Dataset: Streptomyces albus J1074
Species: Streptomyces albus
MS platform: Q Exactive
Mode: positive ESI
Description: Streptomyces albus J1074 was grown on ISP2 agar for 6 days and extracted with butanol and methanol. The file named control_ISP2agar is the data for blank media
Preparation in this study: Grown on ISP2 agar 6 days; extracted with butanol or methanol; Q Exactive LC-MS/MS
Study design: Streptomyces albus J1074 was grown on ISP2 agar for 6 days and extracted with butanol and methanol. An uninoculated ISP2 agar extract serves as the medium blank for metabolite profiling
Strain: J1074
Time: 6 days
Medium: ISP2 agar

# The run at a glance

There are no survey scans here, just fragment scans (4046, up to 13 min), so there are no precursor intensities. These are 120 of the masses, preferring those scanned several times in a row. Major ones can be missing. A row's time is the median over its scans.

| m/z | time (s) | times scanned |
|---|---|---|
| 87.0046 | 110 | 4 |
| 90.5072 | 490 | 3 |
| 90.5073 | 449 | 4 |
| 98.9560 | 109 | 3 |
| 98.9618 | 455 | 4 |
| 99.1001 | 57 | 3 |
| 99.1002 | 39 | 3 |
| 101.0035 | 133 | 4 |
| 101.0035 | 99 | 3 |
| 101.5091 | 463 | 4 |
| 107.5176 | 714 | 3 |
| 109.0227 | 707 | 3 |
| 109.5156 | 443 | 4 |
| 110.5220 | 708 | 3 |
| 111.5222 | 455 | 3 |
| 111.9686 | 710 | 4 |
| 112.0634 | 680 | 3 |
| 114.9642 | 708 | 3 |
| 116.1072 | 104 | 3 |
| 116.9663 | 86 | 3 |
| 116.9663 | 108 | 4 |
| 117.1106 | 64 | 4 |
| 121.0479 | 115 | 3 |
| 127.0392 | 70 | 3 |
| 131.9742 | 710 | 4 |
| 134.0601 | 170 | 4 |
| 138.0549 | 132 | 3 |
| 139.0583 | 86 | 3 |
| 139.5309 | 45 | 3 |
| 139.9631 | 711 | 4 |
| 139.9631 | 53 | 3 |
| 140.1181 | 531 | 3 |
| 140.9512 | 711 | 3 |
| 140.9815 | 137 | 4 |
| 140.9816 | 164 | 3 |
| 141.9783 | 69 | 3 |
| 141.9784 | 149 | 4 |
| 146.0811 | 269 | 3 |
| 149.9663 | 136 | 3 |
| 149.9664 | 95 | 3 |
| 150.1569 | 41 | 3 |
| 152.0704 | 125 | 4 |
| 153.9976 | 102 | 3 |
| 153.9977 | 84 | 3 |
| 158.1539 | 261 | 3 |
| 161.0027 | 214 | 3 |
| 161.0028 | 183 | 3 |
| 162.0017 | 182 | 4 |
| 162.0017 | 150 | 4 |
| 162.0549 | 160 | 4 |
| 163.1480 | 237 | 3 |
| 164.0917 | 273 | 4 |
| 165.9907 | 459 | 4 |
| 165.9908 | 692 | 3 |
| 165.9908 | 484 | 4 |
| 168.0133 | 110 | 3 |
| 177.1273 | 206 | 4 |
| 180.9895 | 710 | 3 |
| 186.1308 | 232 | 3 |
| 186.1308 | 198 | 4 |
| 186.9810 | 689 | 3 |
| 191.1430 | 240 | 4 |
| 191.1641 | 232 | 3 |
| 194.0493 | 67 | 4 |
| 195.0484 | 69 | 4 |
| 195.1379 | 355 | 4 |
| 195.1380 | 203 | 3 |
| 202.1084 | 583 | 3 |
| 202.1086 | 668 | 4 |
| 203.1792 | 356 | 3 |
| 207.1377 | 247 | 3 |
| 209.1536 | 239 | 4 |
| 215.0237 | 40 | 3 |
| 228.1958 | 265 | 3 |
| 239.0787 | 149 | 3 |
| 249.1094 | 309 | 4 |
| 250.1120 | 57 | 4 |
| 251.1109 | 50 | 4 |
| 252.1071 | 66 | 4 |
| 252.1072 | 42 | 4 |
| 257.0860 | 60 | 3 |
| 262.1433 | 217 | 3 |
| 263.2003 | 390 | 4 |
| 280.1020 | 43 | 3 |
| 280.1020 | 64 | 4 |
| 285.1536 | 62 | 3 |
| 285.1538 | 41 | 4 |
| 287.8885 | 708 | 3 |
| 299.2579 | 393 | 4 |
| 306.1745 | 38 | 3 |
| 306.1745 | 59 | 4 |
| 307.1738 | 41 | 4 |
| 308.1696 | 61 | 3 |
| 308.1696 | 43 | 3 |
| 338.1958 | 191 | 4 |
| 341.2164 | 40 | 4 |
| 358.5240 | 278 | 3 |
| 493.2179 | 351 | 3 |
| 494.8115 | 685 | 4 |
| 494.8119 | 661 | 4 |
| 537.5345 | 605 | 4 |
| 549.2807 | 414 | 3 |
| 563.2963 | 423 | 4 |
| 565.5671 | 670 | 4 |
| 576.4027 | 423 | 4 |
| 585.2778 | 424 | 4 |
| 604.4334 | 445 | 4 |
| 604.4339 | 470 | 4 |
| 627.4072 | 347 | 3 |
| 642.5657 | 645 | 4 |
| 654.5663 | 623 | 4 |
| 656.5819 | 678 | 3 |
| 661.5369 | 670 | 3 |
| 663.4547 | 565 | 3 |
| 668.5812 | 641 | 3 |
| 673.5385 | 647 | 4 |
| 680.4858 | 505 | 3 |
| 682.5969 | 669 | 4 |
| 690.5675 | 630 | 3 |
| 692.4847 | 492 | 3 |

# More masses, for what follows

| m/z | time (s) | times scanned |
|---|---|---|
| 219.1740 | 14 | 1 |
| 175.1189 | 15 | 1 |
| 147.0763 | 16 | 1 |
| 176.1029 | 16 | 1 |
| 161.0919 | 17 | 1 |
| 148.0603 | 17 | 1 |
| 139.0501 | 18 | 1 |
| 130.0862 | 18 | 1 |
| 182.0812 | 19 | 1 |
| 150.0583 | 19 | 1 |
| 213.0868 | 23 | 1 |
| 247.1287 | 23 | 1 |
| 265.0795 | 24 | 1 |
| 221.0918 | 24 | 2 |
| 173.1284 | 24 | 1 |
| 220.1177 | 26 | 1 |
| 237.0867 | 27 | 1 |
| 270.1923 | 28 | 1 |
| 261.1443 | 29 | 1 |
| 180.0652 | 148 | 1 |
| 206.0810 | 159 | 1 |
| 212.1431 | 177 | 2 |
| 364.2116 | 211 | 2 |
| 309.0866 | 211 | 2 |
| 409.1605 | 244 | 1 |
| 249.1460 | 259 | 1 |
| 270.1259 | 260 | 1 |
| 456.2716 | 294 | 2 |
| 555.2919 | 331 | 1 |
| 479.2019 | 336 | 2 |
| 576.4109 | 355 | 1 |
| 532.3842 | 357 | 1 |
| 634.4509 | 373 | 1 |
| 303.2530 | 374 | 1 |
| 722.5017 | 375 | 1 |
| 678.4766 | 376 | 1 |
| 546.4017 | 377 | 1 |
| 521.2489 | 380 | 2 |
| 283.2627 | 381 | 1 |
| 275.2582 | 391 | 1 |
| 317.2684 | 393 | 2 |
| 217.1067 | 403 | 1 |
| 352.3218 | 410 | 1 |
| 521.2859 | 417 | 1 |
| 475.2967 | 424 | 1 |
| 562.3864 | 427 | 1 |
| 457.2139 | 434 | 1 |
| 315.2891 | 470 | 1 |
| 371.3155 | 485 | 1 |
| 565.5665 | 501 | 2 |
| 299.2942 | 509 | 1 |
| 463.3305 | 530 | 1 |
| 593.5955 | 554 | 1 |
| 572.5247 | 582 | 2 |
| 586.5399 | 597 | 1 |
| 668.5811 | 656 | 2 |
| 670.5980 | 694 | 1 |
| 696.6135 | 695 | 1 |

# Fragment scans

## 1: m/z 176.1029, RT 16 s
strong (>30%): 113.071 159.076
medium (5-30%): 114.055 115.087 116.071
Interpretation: Putatively Citrulline (C6H13N3O3, [M+H]+): N=C(O)NCCCC(N)C(=O)O.
Peaks:
  113.071 = C5H9N2O+ (CH5NO2 lost)
  114.055 = C5H8NO2+ (CH6N2O lost)
  115.087 = C5H11N2O+ (CH3NO2 lost)
  116.071 = C5H10NO2+ (CH4N2O lost)
  159.076 = C6H11N2O3+ (NH3 lost)

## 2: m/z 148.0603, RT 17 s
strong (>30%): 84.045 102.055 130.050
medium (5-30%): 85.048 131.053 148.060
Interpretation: [M+H]+, C5H9NO4, NC(CCC(=O)O)C(=O)O, glutamic acid [level 2].
Peaks:
  84.045 = C4H6NO+ (CH2O2 + H2O lost)
  102.055 = C4H8NO2+ (CH2O2 lost)
  130.050 = C5H8NO3+ (H2O lost)
  148.060 = C5H10NO4+ precursor

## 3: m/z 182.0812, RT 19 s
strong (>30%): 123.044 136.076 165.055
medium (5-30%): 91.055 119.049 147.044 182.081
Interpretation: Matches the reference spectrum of Tyrosine. Formula C9H11NO3, ion [M+H]+, structure NC(Cc1ccc(O)cc1)C(=O)O.
Peaks:
  91.055 = C7H7+ (C2H5NO3 lost)
  119.049 = C8H7O+ (CH5NO2 lost)
  123.044 = C7H7O2+ (C2H5NO lost)
  136.076 = C8H10NO+ (CH2O2 lost)
  147.044 = C9H7O2+ (H2O + NH3 lost)
  165.055 = C9H9O3+ (NH3 lost)
  182.081 = C9H12NO3+ precursor

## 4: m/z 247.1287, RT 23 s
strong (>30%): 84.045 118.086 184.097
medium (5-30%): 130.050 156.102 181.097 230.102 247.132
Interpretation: Likely gamma-glutamylvaline, CC(C)C(NC(=O)CCC(N)C(=O)O)C(=O)O (C10H18N2O5, [M+H]+).
Peaks:
  84.045 = C4H6NO+
  118.086 = C5H12NO2+
  130.050 = C5H8NO3+
  156.102 = C8H14NO2+ (C2H5NO3 lost)
  181.097 = C9H13N2O2+
  184.097 = C9H14NO3+ (CH5NO2 lost)
  230.102 = C10H16NO5+ (NH3 lost)
  247.132 = C10H19N2O5+ precursor
Chance of each structure for C10H18N2O5 [M+H]+:
  0.72 gamma-glutamylvaline, CC(C)C(NC(=O)CCC(N)C(=O)O)C(=O)O
  0.08 2-amino-5-[[(1S)-1-carboxybutyl]amino]-5-oxopentanoic acid, CCCC(NC(=O)CCC(N)C(=O)O)C(=O)O
  0.20 not listed

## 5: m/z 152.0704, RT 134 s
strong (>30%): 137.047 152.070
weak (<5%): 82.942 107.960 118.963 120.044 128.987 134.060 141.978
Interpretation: Likely 4-(Methylamino)benzoic acid, CNc1ccc(C(=O)O)cc1 (C8H9NO2, [M+H]+).
Peaks:
  120.044 = C7H6NO+ (CH4O lost)
  134.060 = C8H8NO+ (H2O lost)
  137.047 = C7H7NO2+•
  152.070 = C8H10NO2+ precursor
Chance of each structure for C8H9NO2 [M+H]+:
  0.73 4-(Methylamino)benzoic acid, CNc1ccc(C(=O)O)cc1
  0.27 not listed

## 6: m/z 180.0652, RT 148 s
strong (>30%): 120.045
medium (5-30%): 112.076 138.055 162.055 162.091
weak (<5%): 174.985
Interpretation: Tentatively N-Acetylanthranilic acid, CC(=O)Nc1ccccc1C(=O)O (C9H9NO3, [M+H]+).
Peaks:
  120.045 = C7H6NO+ (C2H4O2 lost)
  138.055 = C7H8NO2+ (C2H2O lost)
  162.055 = C9H8NO2+ (H2O lost)
Chance of each structure for C9H9NO3 [M+H]+:
  0.66 N-Acetylanthranilic acid, CC(=O)Nc1ccccc1C(=O)O
  0.04 4-Acetamidobenzoic acid, CC(=O)Nc1ccc(C(=O)O)cc1
  0.30 not listed

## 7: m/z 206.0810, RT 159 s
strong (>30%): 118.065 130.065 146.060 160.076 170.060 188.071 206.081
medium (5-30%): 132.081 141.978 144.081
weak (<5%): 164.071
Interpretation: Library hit: Indolelactic acid; C11H11NO3; [M+H]+; c1(CC(O)C(=O)O)c[nH]c2ccccc12.
Peaks:
  118.065 = C8H8N+ (C3H4O3 lost)
  130.065 = C9H8N+ indolylmethyl (quinolinium)
  132.081 = C9H10N+ (C2H2O3 lost)
  144.081 = C10H10N+ (CH2O3 lost)
  146.060 = C9H8NO+ (C2H4O2 lost)
  160.076 = C10H10NO+ (CH2O2 lost)
  170.060 = C11H8NO+ (2 H2O lost)
  188.071 = C11H10NO2+ (H2O lost)
  206.081 = C11H12NO3+ precursor

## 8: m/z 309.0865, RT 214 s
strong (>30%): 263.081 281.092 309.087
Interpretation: Likely Flazin, O=C(O)c1cc2c([nH]c3ccccc32)c(-c2ccc(CO)o2)n1 (C17H12N2O4, [M+H]+).
Peaks:
  263.081 = C16H11N2O2+ (CH2O2 lost)
  281.092 = C16H13N2O3+ (CO lost)
  309.087 = C17H13N2O4+ precursor
Chance of each structure for C17H12N2O4 [M+H]+:
  0.76 Flazin, O=C(O)c1cc2c([nH]c3ccccc32)c(-c2ccc(CO)o2)n1
  0.24 not listed

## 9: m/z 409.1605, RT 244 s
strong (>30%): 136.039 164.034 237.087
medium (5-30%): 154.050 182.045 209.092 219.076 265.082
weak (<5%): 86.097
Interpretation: Tentatively CCC1C(=O)OC(C)C(NC(=O)c2cccc(NC=O)c2O)C(=O)OC(C)C1O (C19H24N2O8, [M+H]+).
Peaks:
  86.097 = C5H12N+
  136.039 = C7H6NO2+
  154.050 = C7H8NO3+
  164.034 = C8H6NO3+
  182.045 = C8H8NO4+
  209.092 = C10H13N2O3+
  219.076 = C11H11N2O3+
  237.087 = C11H13N2O4+
  265.082 = C12H13N2O5+
Chance of each structure for C19H24N2O8 [M+H]+:
  0.63 CCC1C(=O)OC(C)C(NC(=O)c2cccc(NC=O)c2O)C(=O)OC(C)C1O
  0.03 CCC1OC(=O)C(NC(=O)c2cccc(NC=O)c2O)C(C)OC(=O)C(C)C1O (in silico)
  0.34 not listed

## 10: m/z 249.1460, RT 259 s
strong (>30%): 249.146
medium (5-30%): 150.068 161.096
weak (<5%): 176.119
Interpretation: Likely Methyl dihydrojasmonate, CCCCCC1C(=O)CCC1CC(=O)OC or a close isomer (C13H22O3, [M+Na]+).
Peaks:
  161.096 = C11H13O+
  249.146 = C13H22NaO3+ precursor
Chance of each structure for C13H22O3 [M+Na]+:
  0.30 Methyl dihydrojasmonate, CCCCCC1C(=O)CCC1CC(=O)OC
  0.70 not listed

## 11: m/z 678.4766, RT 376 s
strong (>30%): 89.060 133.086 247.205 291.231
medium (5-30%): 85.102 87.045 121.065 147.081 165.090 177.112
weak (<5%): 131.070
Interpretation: [M+NH4]+ of C35H64O11; a weak lead is CCCCCCCCCc1ccc(OCCOCCOCCOCCOCCOCCOCCOCCOCCOCCO)cc1 or something close to it.
Peaks:
  85.102 = C6H13+
  87.045 = C4H7O2+
  89.060 = C4H9O2+
  121.065 = C8H9O+
  131.070 = C6H11O3+
  133.086 = C6H13O3+
  147.081 = C10H11O+
  165.090 = C10H13O2+
  177.112 = C8H17O4+
  247.205 = C17H27O+
Chance of each structure for C35H64O11 [M+NH4]+:
  0.18 CCCCCCCCCc1ccc(OCCOCCOCCOCCOCCOCCOCCOCCOCCOCCO)cc1
  0.14 CCCCCCC(C)(C)c1ccc(OCCOCCOCCOCCOCCOCCOCCOCCOCCOCCO)cc1
  0.06 CC(C)CC(C)CC(C)c1ccc(OCCOCCOCCOCCOCCOCCOCCOCCOCCOCCO)cc1
  0.62 not listed

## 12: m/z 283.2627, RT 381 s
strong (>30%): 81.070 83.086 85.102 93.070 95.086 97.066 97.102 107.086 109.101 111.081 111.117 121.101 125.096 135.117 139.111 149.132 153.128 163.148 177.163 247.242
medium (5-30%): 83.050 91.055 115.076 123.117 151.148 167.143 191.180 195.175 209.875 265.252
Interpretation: Level 3: C18H34O2 | [M+H]+ | FA 18:1 or isomer. The chain is known only by its carbons and double bonds.
Peaks:
  81.070 = C6H9+
  83.086 = C6H11+
  85.102 = C6H13+
  93.070 = C7H9+
  95.086 = C7H11+
  97.066 = C6H9O+
  97.102 = C7H13+
  107.086 = C8H11+
  109.101 = C8H13+
  111.081 = C7H11O+
  111.117 = C8H15+
  121.101 = C9H13+
  123.117 = C9H15+
  125.096 = C8H13O+
  135.117 = C10H15+
  139.111 = C9H15O+
  149.132 = C11H17+
  151.148 = C11H19+
  167.143 = C11H19O+
  247.242 = C18H31+ (2 H2O lost)

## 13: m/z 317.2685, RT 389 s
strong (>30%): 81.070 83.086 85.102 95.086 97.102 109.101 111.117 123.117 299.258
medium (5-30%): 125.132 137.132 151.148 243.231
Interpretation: Lipid MG 15:0 (C18H36O4, [M+H]+); chains and positions are not fixed.
Peaks:
  81.070 = C6H9+
  83.086 = C6H11+
  85.102 = C6H13+
  95.086 = C7H11+
  97.102 = C7H13+
  109.101 = C8H13+
  111.117 = C8H15+
  123.117 = C9H15+
  125.132 = C9H17+
  137.132 = C10H17+
  151.148 = C11H19+
  243.231 = C15H31O2+ (C3H6O2 lost)
  299.258 = C18H35O3+ (H2O lost)

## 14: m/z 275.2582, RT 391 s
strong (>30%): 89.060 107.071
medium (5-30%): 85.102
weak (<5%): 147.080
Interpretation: Likely 2-(2-dodecoxyethoxy)ethanol, CCCCCCCCCCCCOCCOCCO or a close isomer (C16H34O3, [M+H]+).
Peaks:
  85.102 = C6H13+
  107.071 = C4H11O3+

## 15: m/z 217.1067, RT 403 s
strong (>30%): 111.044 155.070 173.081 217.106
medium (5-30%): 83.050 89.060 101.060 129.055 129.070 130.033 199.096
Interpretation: [M+H]+ of C10H16O5; a weak lead is Lactone G (AA-DEG), O=C1CCCCC(=O)OCCOCCO1 or something close to it.
Peaks:
  83.050 = C5H7O+
  89.060 = C4H9O2+
  101.060 = C5H9O2+
  111.044 = C6H7O2+
  129.055 = C6H9O3+ (C4H8O2 lost)
  155.070 = C8H11O3+ (C2H6O2 lost)
  173.081 = C8H13O4+ (C2H4O lost)
  217.106 = C10H17O5+ precursor
Chance of each structure for C10H16O5 [M+H]+:
  0.30 Lactone G (AA-DEG), O=C1CCCCC(=O)OCCOCCO1
  0.70 not listed

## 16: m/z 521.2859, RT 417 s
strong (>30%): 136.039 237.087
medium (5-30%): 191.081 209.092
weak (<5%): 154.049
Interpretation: [M+H]+ of C27H40N2O8; a weak lead is CCCCCCC1C(=O)OC(C)C(NC(=O)c2cccc(N)c2O)C(=O)OC(C)C1OC(=O)CC(C)C or something close to it.
Peaks:
  136.039 = C7H6NO2+
  154.049 = C7H8NO3+
  191.081 = C10H11N2O2+
  209.092 = C10H13N2O3+
  237.087 = C11H13N2O4+
Chance of each structure for C27H40N2O8 [M+H]+:
  0.17 CCCCCCC1C(=O)OC(C)C(NC(=O)c2cccc(N)c2O)C(=O)OC(C)C1OC(=O)CC(C)C
  0.05 Deformylated antimycin A1a, CCCCCCC1C(=O)OC(C)C(NC(=O)c2cccc(N)c2O)C(=O)OC(C)C1OC(=O)C(C)CC
  0.78 not listed

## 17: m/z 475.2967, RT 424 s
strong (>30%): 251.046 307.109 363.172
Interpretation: Tentatively bis(2,4-ditert-butylphenyl) hydrogen phosphate, CC(C)(C)c1ccc(OP(=O)(O)Oc2ccc(C(C)(C)C)cc2C(C)(C)C)c(C(C)(C)C)c1 (C28H43O4P, [M+H]+).
Peaks:
  251.046 = C12H12O4P+
  307.109 = C16H20O4P+
  363.172 = C20H28O4P+
Chance of each structure for C28H43O4P [M+H]+:
  0.59 bis(2,4-ditert-butylphenyl) hydrogen phosphate, CC(C)(C)c1ccc(OP(=O)(O)Oc2ccc(C(C)(C)C)cc2C(C)(C)C)c(C(C)(C)C)c1
  0.41 not listed

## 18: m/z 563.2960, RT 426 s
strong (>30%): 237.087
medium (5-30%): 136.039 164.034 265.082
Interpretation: [M+H]+ of C29H42N2O9; a weak lead is CCCCCCCC1C(=O)OC(C)C(NC(=O)c2cccc(NC=O)c2O)C(=O)OC(C)C1OC(=O)CC(C)C or something close to it. Likely class: Benzene and substituted derivatives.
Peaks:
  136.039 = C7H6NO2+
  164.034 = C8H6NO3+
  237.087 = C11H13N2O4+
  265.082 = C12H13N2O5+
Chance of each structure for C29H42N2O9 [M+H]+:
  0.19 CCCCCCCC1C(=O)OC(C)C(NC(=O)c2cccc(NC=O)c2O)C(=O)OC(C)C1OC(=O)CC(C)C
  0.81 not listed

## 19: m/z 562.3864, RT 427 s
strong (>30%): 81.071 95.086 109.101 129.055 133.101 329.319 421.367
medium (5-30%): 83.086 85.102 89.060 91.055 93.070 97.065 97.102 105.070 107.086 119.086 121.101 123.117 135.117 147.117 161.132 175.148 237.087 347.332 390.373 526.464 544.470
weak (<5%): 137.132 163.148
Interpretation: [M+H]+ of LPE 24:2, C29H56NO7P (rule-based lipid annotation).
Peaks:
  81.071 = C6H9+
  83.086 = C6H11+
  85.102 = C6H13+
  91.055 = C7H7+
  93.070 = C7H9+
  95.086 = C7H11+
  97.065 = C6H9O+
  97.102 = C7H13+
  105.070 = C8H9+
  107.086 = C8H11+
  109.101 = C8H13+
  119.086 = C9H11+
  121.101 = C9H13+
  123.117 = C9H15+
  129.055 = C6H9O3+
  133.101 = C10H13+
  135.117 = C10H15+
  137.132 = C10H17+
  147.117 = C11H15+
  163.148 = C12H19+
  175.148 = C13H19+
  347.332 = C24H43O+
  390.373 = C26H48NO+
  421.367 = C27H49O3+

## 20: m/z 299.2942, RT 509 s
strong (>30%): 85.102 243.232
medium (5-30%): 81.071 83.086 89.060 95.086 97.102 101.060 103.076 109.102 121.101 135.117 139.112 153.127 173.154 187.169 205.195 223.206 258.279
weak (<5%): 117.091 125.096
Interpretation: A weak lead: FA 15:0 ester of butanol, C19H38O2, [M+H]+.
Peaks:
  81.071 = C6H9+
  83.086 = C6H11+
  85.102 = C6H13+
  95.086 = C7H11+
  97.102 = C7H13+
  101.060 = C5H9O2+
  103.076 = C5H11O2+
  109.102 = C8H13+
  117.091 = C6H13O2+
  121.101 = C9H13+
  125.096 = C8H13O+
  135.117 = C10H15+
  139.112 = C9H15O+
  153.127 = C10H17O+
  173.154 = C10H21O2+
  187.169 = C11H23O2+
  243.232 = C15H31O2+ (C4H8 lost)

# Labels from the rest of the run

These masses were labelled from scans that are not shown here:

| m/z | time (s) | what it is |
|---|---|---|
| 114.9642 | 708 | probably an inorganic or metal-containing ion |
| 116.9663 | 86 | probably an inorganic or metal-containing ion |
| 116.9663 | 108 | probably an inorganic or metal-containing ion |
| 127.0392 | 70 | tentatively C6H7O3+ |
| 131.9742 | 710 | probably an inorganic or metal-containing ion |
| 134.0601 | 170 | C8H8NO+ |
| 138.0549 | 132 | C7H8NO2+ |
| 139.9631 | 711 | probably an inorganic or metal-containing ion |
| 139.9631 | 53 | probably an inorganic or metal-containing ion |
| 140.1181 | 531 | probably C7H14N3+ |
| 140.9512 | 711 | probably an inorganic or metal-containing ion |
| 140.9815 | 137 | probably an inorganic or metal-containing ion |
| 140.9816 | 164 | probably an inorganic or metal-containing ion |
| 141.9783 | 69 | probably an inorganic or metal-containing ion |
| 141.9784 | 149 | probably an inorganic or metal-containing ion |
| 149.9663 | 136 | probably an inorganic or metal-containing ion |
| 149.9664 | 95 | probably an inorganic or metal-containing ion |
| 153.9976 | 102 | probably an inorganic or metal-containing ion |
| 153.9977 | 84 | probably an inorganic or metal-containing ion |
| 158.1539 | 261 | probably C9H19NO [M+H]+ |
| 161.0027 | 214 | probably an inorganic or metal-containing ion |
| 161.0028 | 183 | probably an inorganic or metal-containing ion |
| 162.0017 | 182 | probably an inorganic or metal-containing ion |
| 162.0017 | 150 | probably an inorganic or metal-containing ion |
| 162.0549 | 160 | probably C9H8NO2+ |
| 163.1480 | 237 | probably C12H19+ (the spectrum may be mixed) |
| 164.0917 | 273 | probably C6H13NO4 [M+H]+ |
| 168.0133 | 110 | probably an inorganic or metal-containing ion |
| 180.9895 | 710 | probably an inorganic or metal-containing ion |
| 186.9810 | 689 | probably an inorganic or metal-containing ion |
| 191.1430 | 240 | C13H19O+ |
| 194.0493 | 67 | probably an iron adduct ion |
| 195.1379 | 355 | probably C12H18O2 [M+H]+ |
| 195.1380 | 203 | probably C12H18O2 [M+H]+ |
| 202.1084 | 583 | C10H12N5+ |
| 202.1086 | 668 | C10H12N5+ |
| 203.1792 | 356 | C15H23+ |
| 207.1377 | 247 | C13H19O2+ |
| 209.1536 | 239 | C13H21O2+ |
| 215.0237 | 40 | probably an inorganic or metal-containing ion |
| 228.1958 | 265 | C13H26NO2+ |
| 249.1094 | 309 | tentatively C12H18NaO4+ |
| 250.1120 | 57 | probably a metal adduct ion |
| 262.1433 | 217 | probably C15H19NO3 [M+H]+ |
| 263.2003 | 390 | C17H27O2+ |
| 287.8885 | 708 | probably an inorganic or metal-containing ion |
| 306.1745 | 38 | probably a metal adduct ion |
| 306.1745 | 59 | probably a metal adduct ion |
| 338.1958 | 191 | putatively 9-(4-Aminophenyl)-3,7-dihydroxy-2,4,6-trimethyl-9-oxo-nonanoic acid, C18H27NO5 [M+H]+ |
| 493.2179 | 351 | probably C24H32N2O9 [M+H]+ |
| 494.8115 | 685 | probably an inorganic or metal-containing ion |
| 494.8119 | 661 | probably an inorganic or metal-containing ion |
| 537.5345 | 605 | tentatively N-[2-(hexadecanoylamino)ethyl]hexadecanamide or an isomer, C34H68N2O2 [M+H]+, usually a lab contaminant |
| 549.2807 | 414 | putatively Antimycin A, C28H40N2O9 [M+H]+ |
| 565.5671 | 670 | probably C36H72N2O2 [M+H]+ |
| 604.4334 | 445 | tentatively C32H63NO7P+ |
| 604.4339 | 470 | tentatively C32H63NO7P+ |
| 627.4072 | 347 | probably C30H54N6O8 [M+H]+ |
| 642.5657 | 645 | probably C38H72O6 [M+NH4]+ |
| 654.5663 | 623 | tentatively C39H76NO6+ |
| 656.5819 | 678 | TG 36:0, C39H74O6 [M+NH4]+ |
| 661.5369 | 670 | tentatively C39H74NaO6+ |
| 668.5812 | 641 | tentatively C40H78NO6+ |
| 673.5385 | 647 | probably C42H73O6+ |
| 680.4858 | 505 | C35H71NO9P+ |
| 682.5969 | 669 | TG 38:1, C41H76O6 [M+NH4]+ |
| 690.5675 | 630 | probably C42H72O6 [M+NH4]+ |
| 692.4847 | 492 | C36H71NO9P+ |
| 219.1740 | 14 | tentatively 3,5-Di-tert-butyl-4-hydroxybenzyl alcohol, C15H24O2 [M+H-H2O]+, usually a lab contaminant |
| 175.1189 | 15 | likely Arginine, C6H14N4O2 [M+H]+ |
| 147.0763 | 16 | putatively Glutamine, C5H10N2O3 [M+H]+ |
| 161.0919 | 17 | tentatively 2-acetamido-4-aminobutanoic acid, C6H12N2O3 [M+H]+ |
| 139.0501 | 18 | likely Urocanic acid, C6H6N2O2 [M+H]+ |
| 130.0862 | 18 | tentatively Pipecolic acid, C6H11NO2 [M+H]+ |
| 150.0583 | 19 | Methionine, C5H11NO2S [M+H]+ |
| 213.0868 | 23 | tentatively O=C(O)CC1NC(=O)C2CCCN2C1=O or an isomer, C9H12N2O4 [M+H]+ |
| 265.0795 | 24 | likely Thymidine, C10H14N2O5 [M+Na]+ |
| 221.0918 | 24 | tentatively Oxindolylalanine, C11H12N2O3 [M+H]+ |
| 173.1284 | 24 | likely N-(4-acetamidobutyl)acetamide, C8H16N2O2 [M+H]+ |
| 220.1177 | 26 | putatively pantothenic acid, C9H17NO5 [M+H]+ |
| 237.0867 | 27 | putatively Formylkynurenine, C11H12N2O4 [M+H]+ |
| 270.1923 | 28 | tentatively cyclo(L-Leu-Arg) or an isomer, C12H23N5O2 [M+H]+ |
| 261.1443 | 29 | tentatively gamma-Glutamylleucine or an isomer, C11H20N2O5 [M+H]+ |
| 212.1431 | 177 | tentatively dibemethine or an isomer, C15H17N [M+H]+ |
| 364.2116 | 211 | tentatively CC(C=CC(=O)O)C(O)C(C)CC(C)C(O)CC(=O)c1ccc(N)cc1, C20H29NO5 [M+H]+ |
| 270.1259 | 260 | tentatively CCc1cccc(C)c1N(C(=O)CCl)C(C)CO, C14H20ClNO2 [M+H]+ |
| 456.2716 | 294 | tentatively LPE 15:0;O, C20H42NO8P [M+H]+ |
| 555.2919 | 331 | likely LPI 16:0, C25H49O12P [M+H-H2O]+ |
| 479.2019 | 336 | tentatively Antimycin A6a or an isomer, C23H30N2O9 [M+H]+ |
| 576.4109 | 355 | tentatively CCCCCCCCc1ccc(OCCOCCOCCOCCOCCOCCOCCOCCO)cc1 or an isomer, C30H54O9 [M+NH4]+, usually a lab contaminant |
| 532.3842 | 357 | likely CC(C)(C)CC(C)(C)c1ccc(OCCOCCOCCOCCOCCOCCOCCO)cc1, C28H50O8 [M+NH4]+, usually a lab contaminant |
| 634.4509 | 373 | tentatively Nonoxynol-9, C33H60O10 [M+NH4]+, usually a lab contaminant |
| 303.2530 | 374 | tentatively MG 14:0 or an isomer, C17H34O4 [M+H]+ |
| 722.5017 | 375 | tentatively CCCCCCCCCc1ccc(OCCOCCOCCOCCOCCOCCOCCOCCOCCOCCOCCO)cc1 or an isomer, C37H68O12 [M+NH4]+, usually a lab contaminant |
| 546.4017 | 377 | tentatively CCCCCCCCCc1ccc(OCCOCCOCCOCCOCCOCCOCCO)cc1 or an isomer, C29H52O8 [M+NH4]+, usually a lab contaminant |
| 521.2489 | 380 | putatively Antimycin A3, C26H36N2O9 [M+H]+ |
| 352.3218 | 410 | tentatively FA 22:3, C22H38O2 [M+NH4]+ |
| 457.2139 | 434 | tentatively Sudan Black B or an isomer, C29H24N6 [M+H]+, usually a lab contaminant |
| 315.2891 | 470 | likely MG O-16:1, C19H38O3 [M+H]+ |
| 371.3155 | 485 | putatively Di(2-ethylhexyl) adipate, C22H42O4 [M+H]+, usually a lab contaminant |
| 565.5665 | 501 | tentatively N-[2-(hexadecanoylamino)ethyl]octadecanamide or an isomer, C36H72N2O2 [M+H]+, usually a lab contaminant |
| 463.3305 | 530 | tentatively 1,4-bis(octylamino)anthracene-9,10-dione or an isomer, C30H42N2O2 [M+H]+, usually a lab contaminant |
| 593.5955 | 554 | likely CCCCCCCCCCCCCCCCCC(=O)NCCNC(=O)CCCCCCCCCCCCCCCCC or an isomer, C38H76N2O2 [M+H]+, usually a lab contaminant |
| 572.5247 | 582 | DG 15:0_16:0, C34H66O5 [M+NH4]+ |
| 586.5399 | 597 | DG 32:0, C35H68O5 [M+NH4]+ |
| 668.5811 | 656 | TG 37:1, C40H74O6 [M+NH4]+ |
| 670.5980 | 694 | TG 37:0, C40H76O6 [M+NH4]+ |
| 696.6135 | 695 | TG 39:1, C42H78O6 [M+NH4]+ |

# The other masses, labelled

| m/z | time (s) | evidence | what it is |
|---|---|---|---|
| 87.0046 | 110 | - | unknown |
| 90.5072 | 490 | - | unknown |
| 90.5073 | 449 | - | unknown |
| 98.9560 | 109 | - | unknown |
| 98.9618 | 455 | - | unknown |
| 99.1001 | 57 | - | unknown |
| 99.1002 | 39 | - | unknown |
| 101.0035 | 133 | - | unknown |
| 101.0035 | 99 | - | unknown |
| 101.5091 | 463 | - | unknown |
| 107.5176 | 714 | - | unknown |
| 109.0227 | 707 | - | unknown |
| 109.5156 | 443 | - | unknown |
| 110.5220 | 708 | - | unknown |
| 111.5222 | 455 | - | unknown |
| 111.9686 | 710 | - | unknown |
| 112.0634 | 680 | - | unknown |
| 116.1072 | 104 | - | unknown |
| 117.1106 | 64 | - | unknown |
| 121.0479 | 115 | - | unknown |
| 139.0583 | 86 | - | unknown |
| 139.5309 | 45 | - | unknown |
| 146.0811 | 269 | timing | probably [M+H-H2O]+ of the molecule that gives 164.0917 (C6H13NO4) |
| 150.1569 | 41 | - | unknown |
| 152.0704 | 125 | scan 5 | likely 4-(Methylamino)benzoic acid, C8H9NO2 [M+H]+ |
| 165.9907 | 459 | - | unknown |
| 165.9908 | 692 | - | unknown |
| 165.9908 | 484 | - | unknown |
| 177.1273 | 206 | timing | probably [M+H-H2O]+ of the molecule that gives 195.1380 (C12H18O2) |
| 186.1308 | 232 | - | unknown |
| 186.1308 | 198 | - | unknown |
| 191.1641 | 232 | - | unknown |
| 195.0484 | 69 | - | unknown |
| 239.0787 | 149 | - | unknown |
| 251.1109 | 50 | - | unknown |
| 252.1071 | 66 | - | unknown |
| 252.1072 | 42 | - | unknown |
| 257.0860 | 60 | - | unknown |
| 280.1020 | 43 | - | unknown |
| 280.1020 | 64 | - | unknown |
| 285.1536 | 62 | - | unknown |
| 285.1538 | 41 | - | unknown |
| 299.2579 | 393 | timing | probably [M+H-H2O]+ of the molecule that gives 317.2684 (MG 15:0) |
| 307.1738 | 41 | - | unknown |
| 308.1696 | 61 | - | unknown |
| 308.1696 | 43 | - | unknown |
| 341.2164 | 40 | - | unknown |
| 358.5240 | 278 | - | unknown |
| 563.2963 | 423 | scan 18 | tentatively CCCCCCCC1C(=O)OC(C)C(NC(=O)c2cccc(NC=O)c2O)C(=O)OC(C)C1OC(=O)CC(C)C or an isomer, C29H42N2O9 [M+H]+ |
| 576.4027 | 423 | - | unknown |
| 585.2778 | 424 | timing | probably [M+Na]+ of the molecule that gives 563.2963 (C29H42N2O9) |
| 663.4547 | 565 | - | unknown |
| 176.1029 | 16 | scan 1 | putatively Citrulline, C6H13N3O3 [M+H]+ |
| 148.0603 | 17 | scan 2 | putatively glutamic acid, C5H9NO4 [M+H]+ |
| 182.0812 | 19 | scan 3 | putatively Tyrosine, C9H11NO3 [M+H]+ |
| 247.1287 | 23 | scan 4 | likely gamma-glutamylvaline, C10H18N2O5 [M+H]+ |
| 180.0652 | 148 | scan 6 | tentatively N-Acetylanthranilic acid, C9H9NO3 [M+H]+ |
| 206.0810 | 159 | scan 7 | putatively Indolelactic acid, C11H11NO3 [M+H]+ |
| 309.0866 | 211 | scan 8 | likely Flazin, C17H12N2O4 [M+H]+ |
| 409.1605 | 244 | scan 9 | tentatively CCC1C(=O)OC(C)C(NC(=O)c2cccc(NC=O)c2O)C(=O)OC(C)C1O, C19H24N2O8 [M+H]+ |
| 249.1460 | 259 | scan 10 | likely Methyl dihydrojasmonate or an isomer, C13H22O3 [M+Na]+ |
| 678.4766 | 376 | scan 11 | tentatively CCCCCCCCCc1ccc(OCCOCCOCCOCCOCCOCCOCCOCCOCCOCCO)cc1 or an isomer, C35H64O11 [M+NH4]+, usually a lab contaminant |
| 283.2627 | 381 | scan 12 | tentatively FA 18:1 or an isomer, C18H34O2 [M+H]+ |
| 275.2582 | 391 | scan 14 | likely 2-(2-dodecoxyethoxy)ethanol or an isomer, C16H34O3 [M+H]+, usually a lab contaminant |
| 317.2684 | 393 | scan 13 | MG 15:0, C18H36O4 [M+H]+ |
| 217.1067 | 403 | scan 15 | tentatively Lactone G (AA-DEG) or an isomer, C10H16O5 [M+H]+, usually a lab contaminant |
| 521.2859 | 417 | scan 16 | tentatively CCCCCCC1C(=O)OC(C)C(NC(=O)c2cccc(N)c2O)C(=O)OC(C)C1OC(=O)CC(C)C or an isomer, C27H40N2O8 [M+H]+ |
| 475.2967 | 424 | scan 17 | tentatively bis(2,4-ditert-butylphenyl) hydrogen phosphate, C28H43O4P [M+H]+, usually a lab contaminant |
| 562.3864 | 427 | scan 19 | LPE 24:2, C29H56NO7P [M+H]+ |
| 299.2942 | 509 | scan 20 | tentatively FA 15:0 ester of butanol, C19H38O2 [M+H]+ |

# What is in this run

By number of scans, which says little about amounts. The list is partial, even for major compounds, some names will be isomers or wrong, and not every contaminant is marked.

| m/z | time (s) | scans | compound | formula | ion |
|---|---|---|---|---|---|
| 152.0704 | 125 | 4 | likely 4-(Methylamino)benzoic acid | C8H9NO2 | [M+H]+ |
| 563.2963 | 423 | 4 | tentatively CCCCCCCC1C(=O)OC(C)C(NC(=O)c2cccc(NC=O)c2O)C(=O)OC(C)C1OC(=O)CC(C)C or an isomer | C29H42N2O9 | [M+H]+ |
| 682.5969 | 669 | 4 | TG 38:1 | C41H76O6 | [M+NH4]+ |
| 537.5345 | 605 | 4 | tentatively N-[2-(hexadecanoylamino)ethyl]hexadecanamide or an isomer, usually a lab contaminant | C34H68N2O2 | [M+H]+ |
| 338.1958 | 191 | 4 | putatively 9-(4-Aminophenyl)-3,7-dihydroxy-2,4,6-trimethyl-9-oxo-nonanoic acid | C18H27NO5 | [M+H]+ |
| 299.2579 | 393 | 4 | MG 15:0 | C18H36O4 | probably [M+H-H2O]+ |
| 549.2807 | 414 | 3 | putatively Antimycin A | C28H40N2O9 | [M+H]+ |
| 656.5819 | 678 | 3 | TG 36:0 | C39H74O6 | [M+NH4]+ |
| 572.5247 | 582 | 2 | DG 15:0_16:0 | C34H66O5 | [M+NH4]+ |
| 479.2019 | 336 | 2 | tentatively Antimycin A6a or an isomer | C23H30N2O9 | [M+H]+ |
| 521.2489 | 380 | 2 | putatively Antimycin A3 | C26H36N2O9 | [M+H]+ |
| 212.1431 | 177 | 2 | tentatively dibemethine or an isomer | C15H17N | [M+H]+ |
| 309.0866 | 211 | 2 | likely Flazin | C17H12N2O4 | [M+H]+ |
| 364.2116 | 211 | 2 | tentatively CC(C=CC(=O)O)C(O)C(C)CC(C)C(O)CC(=O)c1ccc(N)cc1 | C20H29NO5 | [M+H]+ |
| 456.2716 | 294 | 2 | tentatively LPE 15:0;O | C20H42NO8P | [M+H]+ |
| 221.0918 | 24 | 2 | tentatively Oxindolylalanine | C11H12N2O3 | [M+H]+ |
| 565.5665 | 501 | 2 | tentatively N-[2-(hexadecanoylamino)ethyl]octadecanamide or an isomer, usually a lab contaminant | C36H72N2O2 | [M+H]+ |
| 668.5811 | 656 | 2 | TG 37:1 | C40H74O6 | [M+NH4]+ |
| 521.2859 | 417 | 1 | tentatively CCCCCCC1C(=O)OC(C)C(NC(=O)c2cccc(N)c2O)C(=O)OC(C)C1OC(=O)CC(C)C or an isomer | C27H40N2O8 | [M+H]+ |
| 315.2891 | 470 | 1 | likely MG O-16:1 | C19H38O3 | [M+H]+ |
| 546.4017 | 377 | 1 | tentatively CCCCCCCCCc1ccc(OCCOCCOCCOCCOCCOCCOCCO)cc1 or an isomer, usually a lab contaminant | C29H52O8 | [M+NH4]+ |
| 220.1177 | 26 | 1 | putatively pantothenic acid | C9H17NO5 | [M+H]+ |
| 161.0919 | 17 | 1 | tentatively 2-acetamido-4-aminobutanoic acid | C6H12N2O3 | [M+H]+ |
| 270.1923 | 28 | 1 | tentatively cyclo(L-Leu-Arg) or an isomer | C12H23N5O2 | [M+H]+ |
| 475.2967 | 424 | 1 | tentatively bis(2,4-ditert-butylphenyl) hydrogen phosphate, usually a lab contaminant | C28H43O4P | [M+H]+ |
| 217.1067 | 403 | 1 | tentatively Lactone G (AA-DEG) or an isomer, usually a lab contaminant | C10H16O5 | [M+H]+ |
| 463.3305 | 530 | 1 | tentatively 1,4-bis(octylamino)anthracene-9,10-dione or an isomer, usually a lab contaminant | C30H42N2O2 | [M+H]+ |
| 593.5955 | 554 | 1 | likely CCCCCCCCCCCCCCCCCC(=O)NCCNC(=O)CCCCCCCCCCCCCCCCC or an isomer, usually a lab contaminant | C38H76N2O2 | [M+H]+ |
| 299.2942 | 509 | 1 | tentatively FA 15:0 ester of butanol | C19H38O2 | [M+H]+ |
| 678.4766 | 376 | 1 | tentatively CCCCCCCCCc1ccc(OCCOCCOCCOCCOCCOCCOCCOCCOCCOCCO)cc1 or an isomer, usually a lab contaminant | C35H64O11 | [M+NH4]+ |
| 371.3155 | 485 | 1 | putatively Di(2-ethylhexyl) adipate, usually a lab contaminant | C22H42O4 | [M+H]+ |
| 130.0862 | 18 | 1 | tentatively Pipecolic acid | C6H11NO2 | [M+H]+ |
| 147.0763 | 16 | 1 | putatively Glutamine | C5H10N2O3 | [M+H]+ |
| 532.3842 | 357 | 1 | likely CC(C)(C)CC(C)(C)c1ccc(OCCOCCOCCOCCOCCOCCOCCO)cc1, usually a lab contaminant | C28H50O8 | [M+NH4]+ |
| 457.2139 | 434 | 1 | tentatively Sudan Black B or an isomer, usually a lab contaminant | C29H24N6 | [M+H]+ |
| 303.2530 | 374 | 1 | tentatively MG 14:0 or an isomer | C17H34O4 | [M+H]+ |
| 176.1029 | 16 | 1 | putatively Citrulline | C6H13N3O3 | [M+H]+ |
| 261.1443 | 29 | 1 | tentatively gamma-Glutamylleucine or an isomer | C11H20N2O5 | [M+H]+ |
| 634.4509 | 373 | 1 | tentatively Nonoxynol-9, usually a lab contaminant | C33H60O10 | [M+NH4]+ |
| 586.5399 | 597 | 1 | DG 32:0 | C35H68O5 | [M+NH4]+ |
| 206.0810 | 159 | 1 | putatively Indolelactic acid | C11H11NO3 | [M+H]+ |
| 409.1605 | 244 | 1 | tentatively CCC1C(=O)OC(C)C(NC(=O)c2cccc(NC=O)c2O)C(=O)OC(C)C1O | C19H24N2O8 | [M+H]+ |
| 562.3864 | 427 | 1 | LPE 24:2 | C29H56NO7P | [M+H]+ |
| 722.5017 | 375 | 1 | tentatively CCCCCCCCCc1ccc(OCCOCCOCCOCCOCCOCCOCCOCCOCCOCCOCCO)cc1 or an isomer, usually a lab contaminant | C37H68O12 | [M+NH4]+ |
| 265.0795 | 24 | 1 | likely Thymidine | C10H14N2O5 | [M+Na]+ |
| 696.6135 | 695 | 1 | TG 39:1 | C42H78O6 | [M+NH4]+ |
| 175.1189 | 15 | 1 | likely Arginine | C6H14N4O2 | [M+H]+ |
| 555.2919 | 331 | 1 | likely LPI 16:0 | C25H49O12P | [M+H-H2O]+ |
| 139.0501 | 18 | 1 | likely Urocanic acid | C6H6N2O2 | [M+H]+ |
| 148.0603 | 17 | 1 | putatively glutamic acid | C5H9NO4 | [M+H]+ |
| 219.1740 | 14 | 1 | tentatively 3,5-Di-tert-butyl-4-hydroxybenzyl alcohol, usually a lab contaminant | C15H24O2 | [M+H-H2O]+ |
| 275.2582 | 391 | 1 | likely 2-(2-dodecoxyethoxy)ethanol or an isomer, usually a lab contaminant | C16H34O3 | [M+H]+ |
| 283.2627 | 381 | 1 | tentatively FA 18:1 or an isomer | C18H34O2 | [M+H]+ |
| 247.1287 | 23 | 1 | likely gamma-glutamylvaline | C10H18N2O5 | [M+H]+ |
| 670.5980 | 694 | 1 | TG 37:0 | C40H76O6 | [M+NH4]+ |
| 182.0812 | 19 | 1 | putatively Tyrosine | C9H11NO3 | [M+H]+ |
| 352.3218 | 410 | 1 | tentatively FA 22:3 | C22H38O2 | [M+NH4]+ |
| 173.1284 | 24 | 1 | likely N-(4-acetamidobutyl)acetamide | C8H16N2O2 | [M+H]+ |
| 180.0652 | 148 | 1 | tentatively N-Acetylanthranilic acid | C9H9NO3 | [M+H]+ |
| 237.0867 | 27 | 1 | putatively Formylkynurenine | C11H12N2O4 | [M+H]+ |
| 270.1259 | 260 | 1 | tentatively CCc1cccc(C)c1N(C(=O)CCl)C(C)CO | C14H20ClNO2 | [M+H]+ |
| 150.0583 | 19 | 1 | Methionine | C5H11NO2S | [M+H]+ |
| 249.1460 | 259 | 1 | likely Methyl dihydrojasmonate or an isomer | C13H22O3 | [M+Na]+ |
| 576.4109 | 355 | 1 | tentatively CCCCCCCCc1ccc(OCCOCCOCCOCCOCCOCCOCCOCCO)cc1 or an isomer, usually a lab contaminant | C30H54O9 | [M+NH4]+ |
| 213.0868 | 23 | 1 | tentatively O=C(O)CC1NC(=O)C2CCCN2C1=O or an isomer | C9H12N2O4 | [M+H]+ |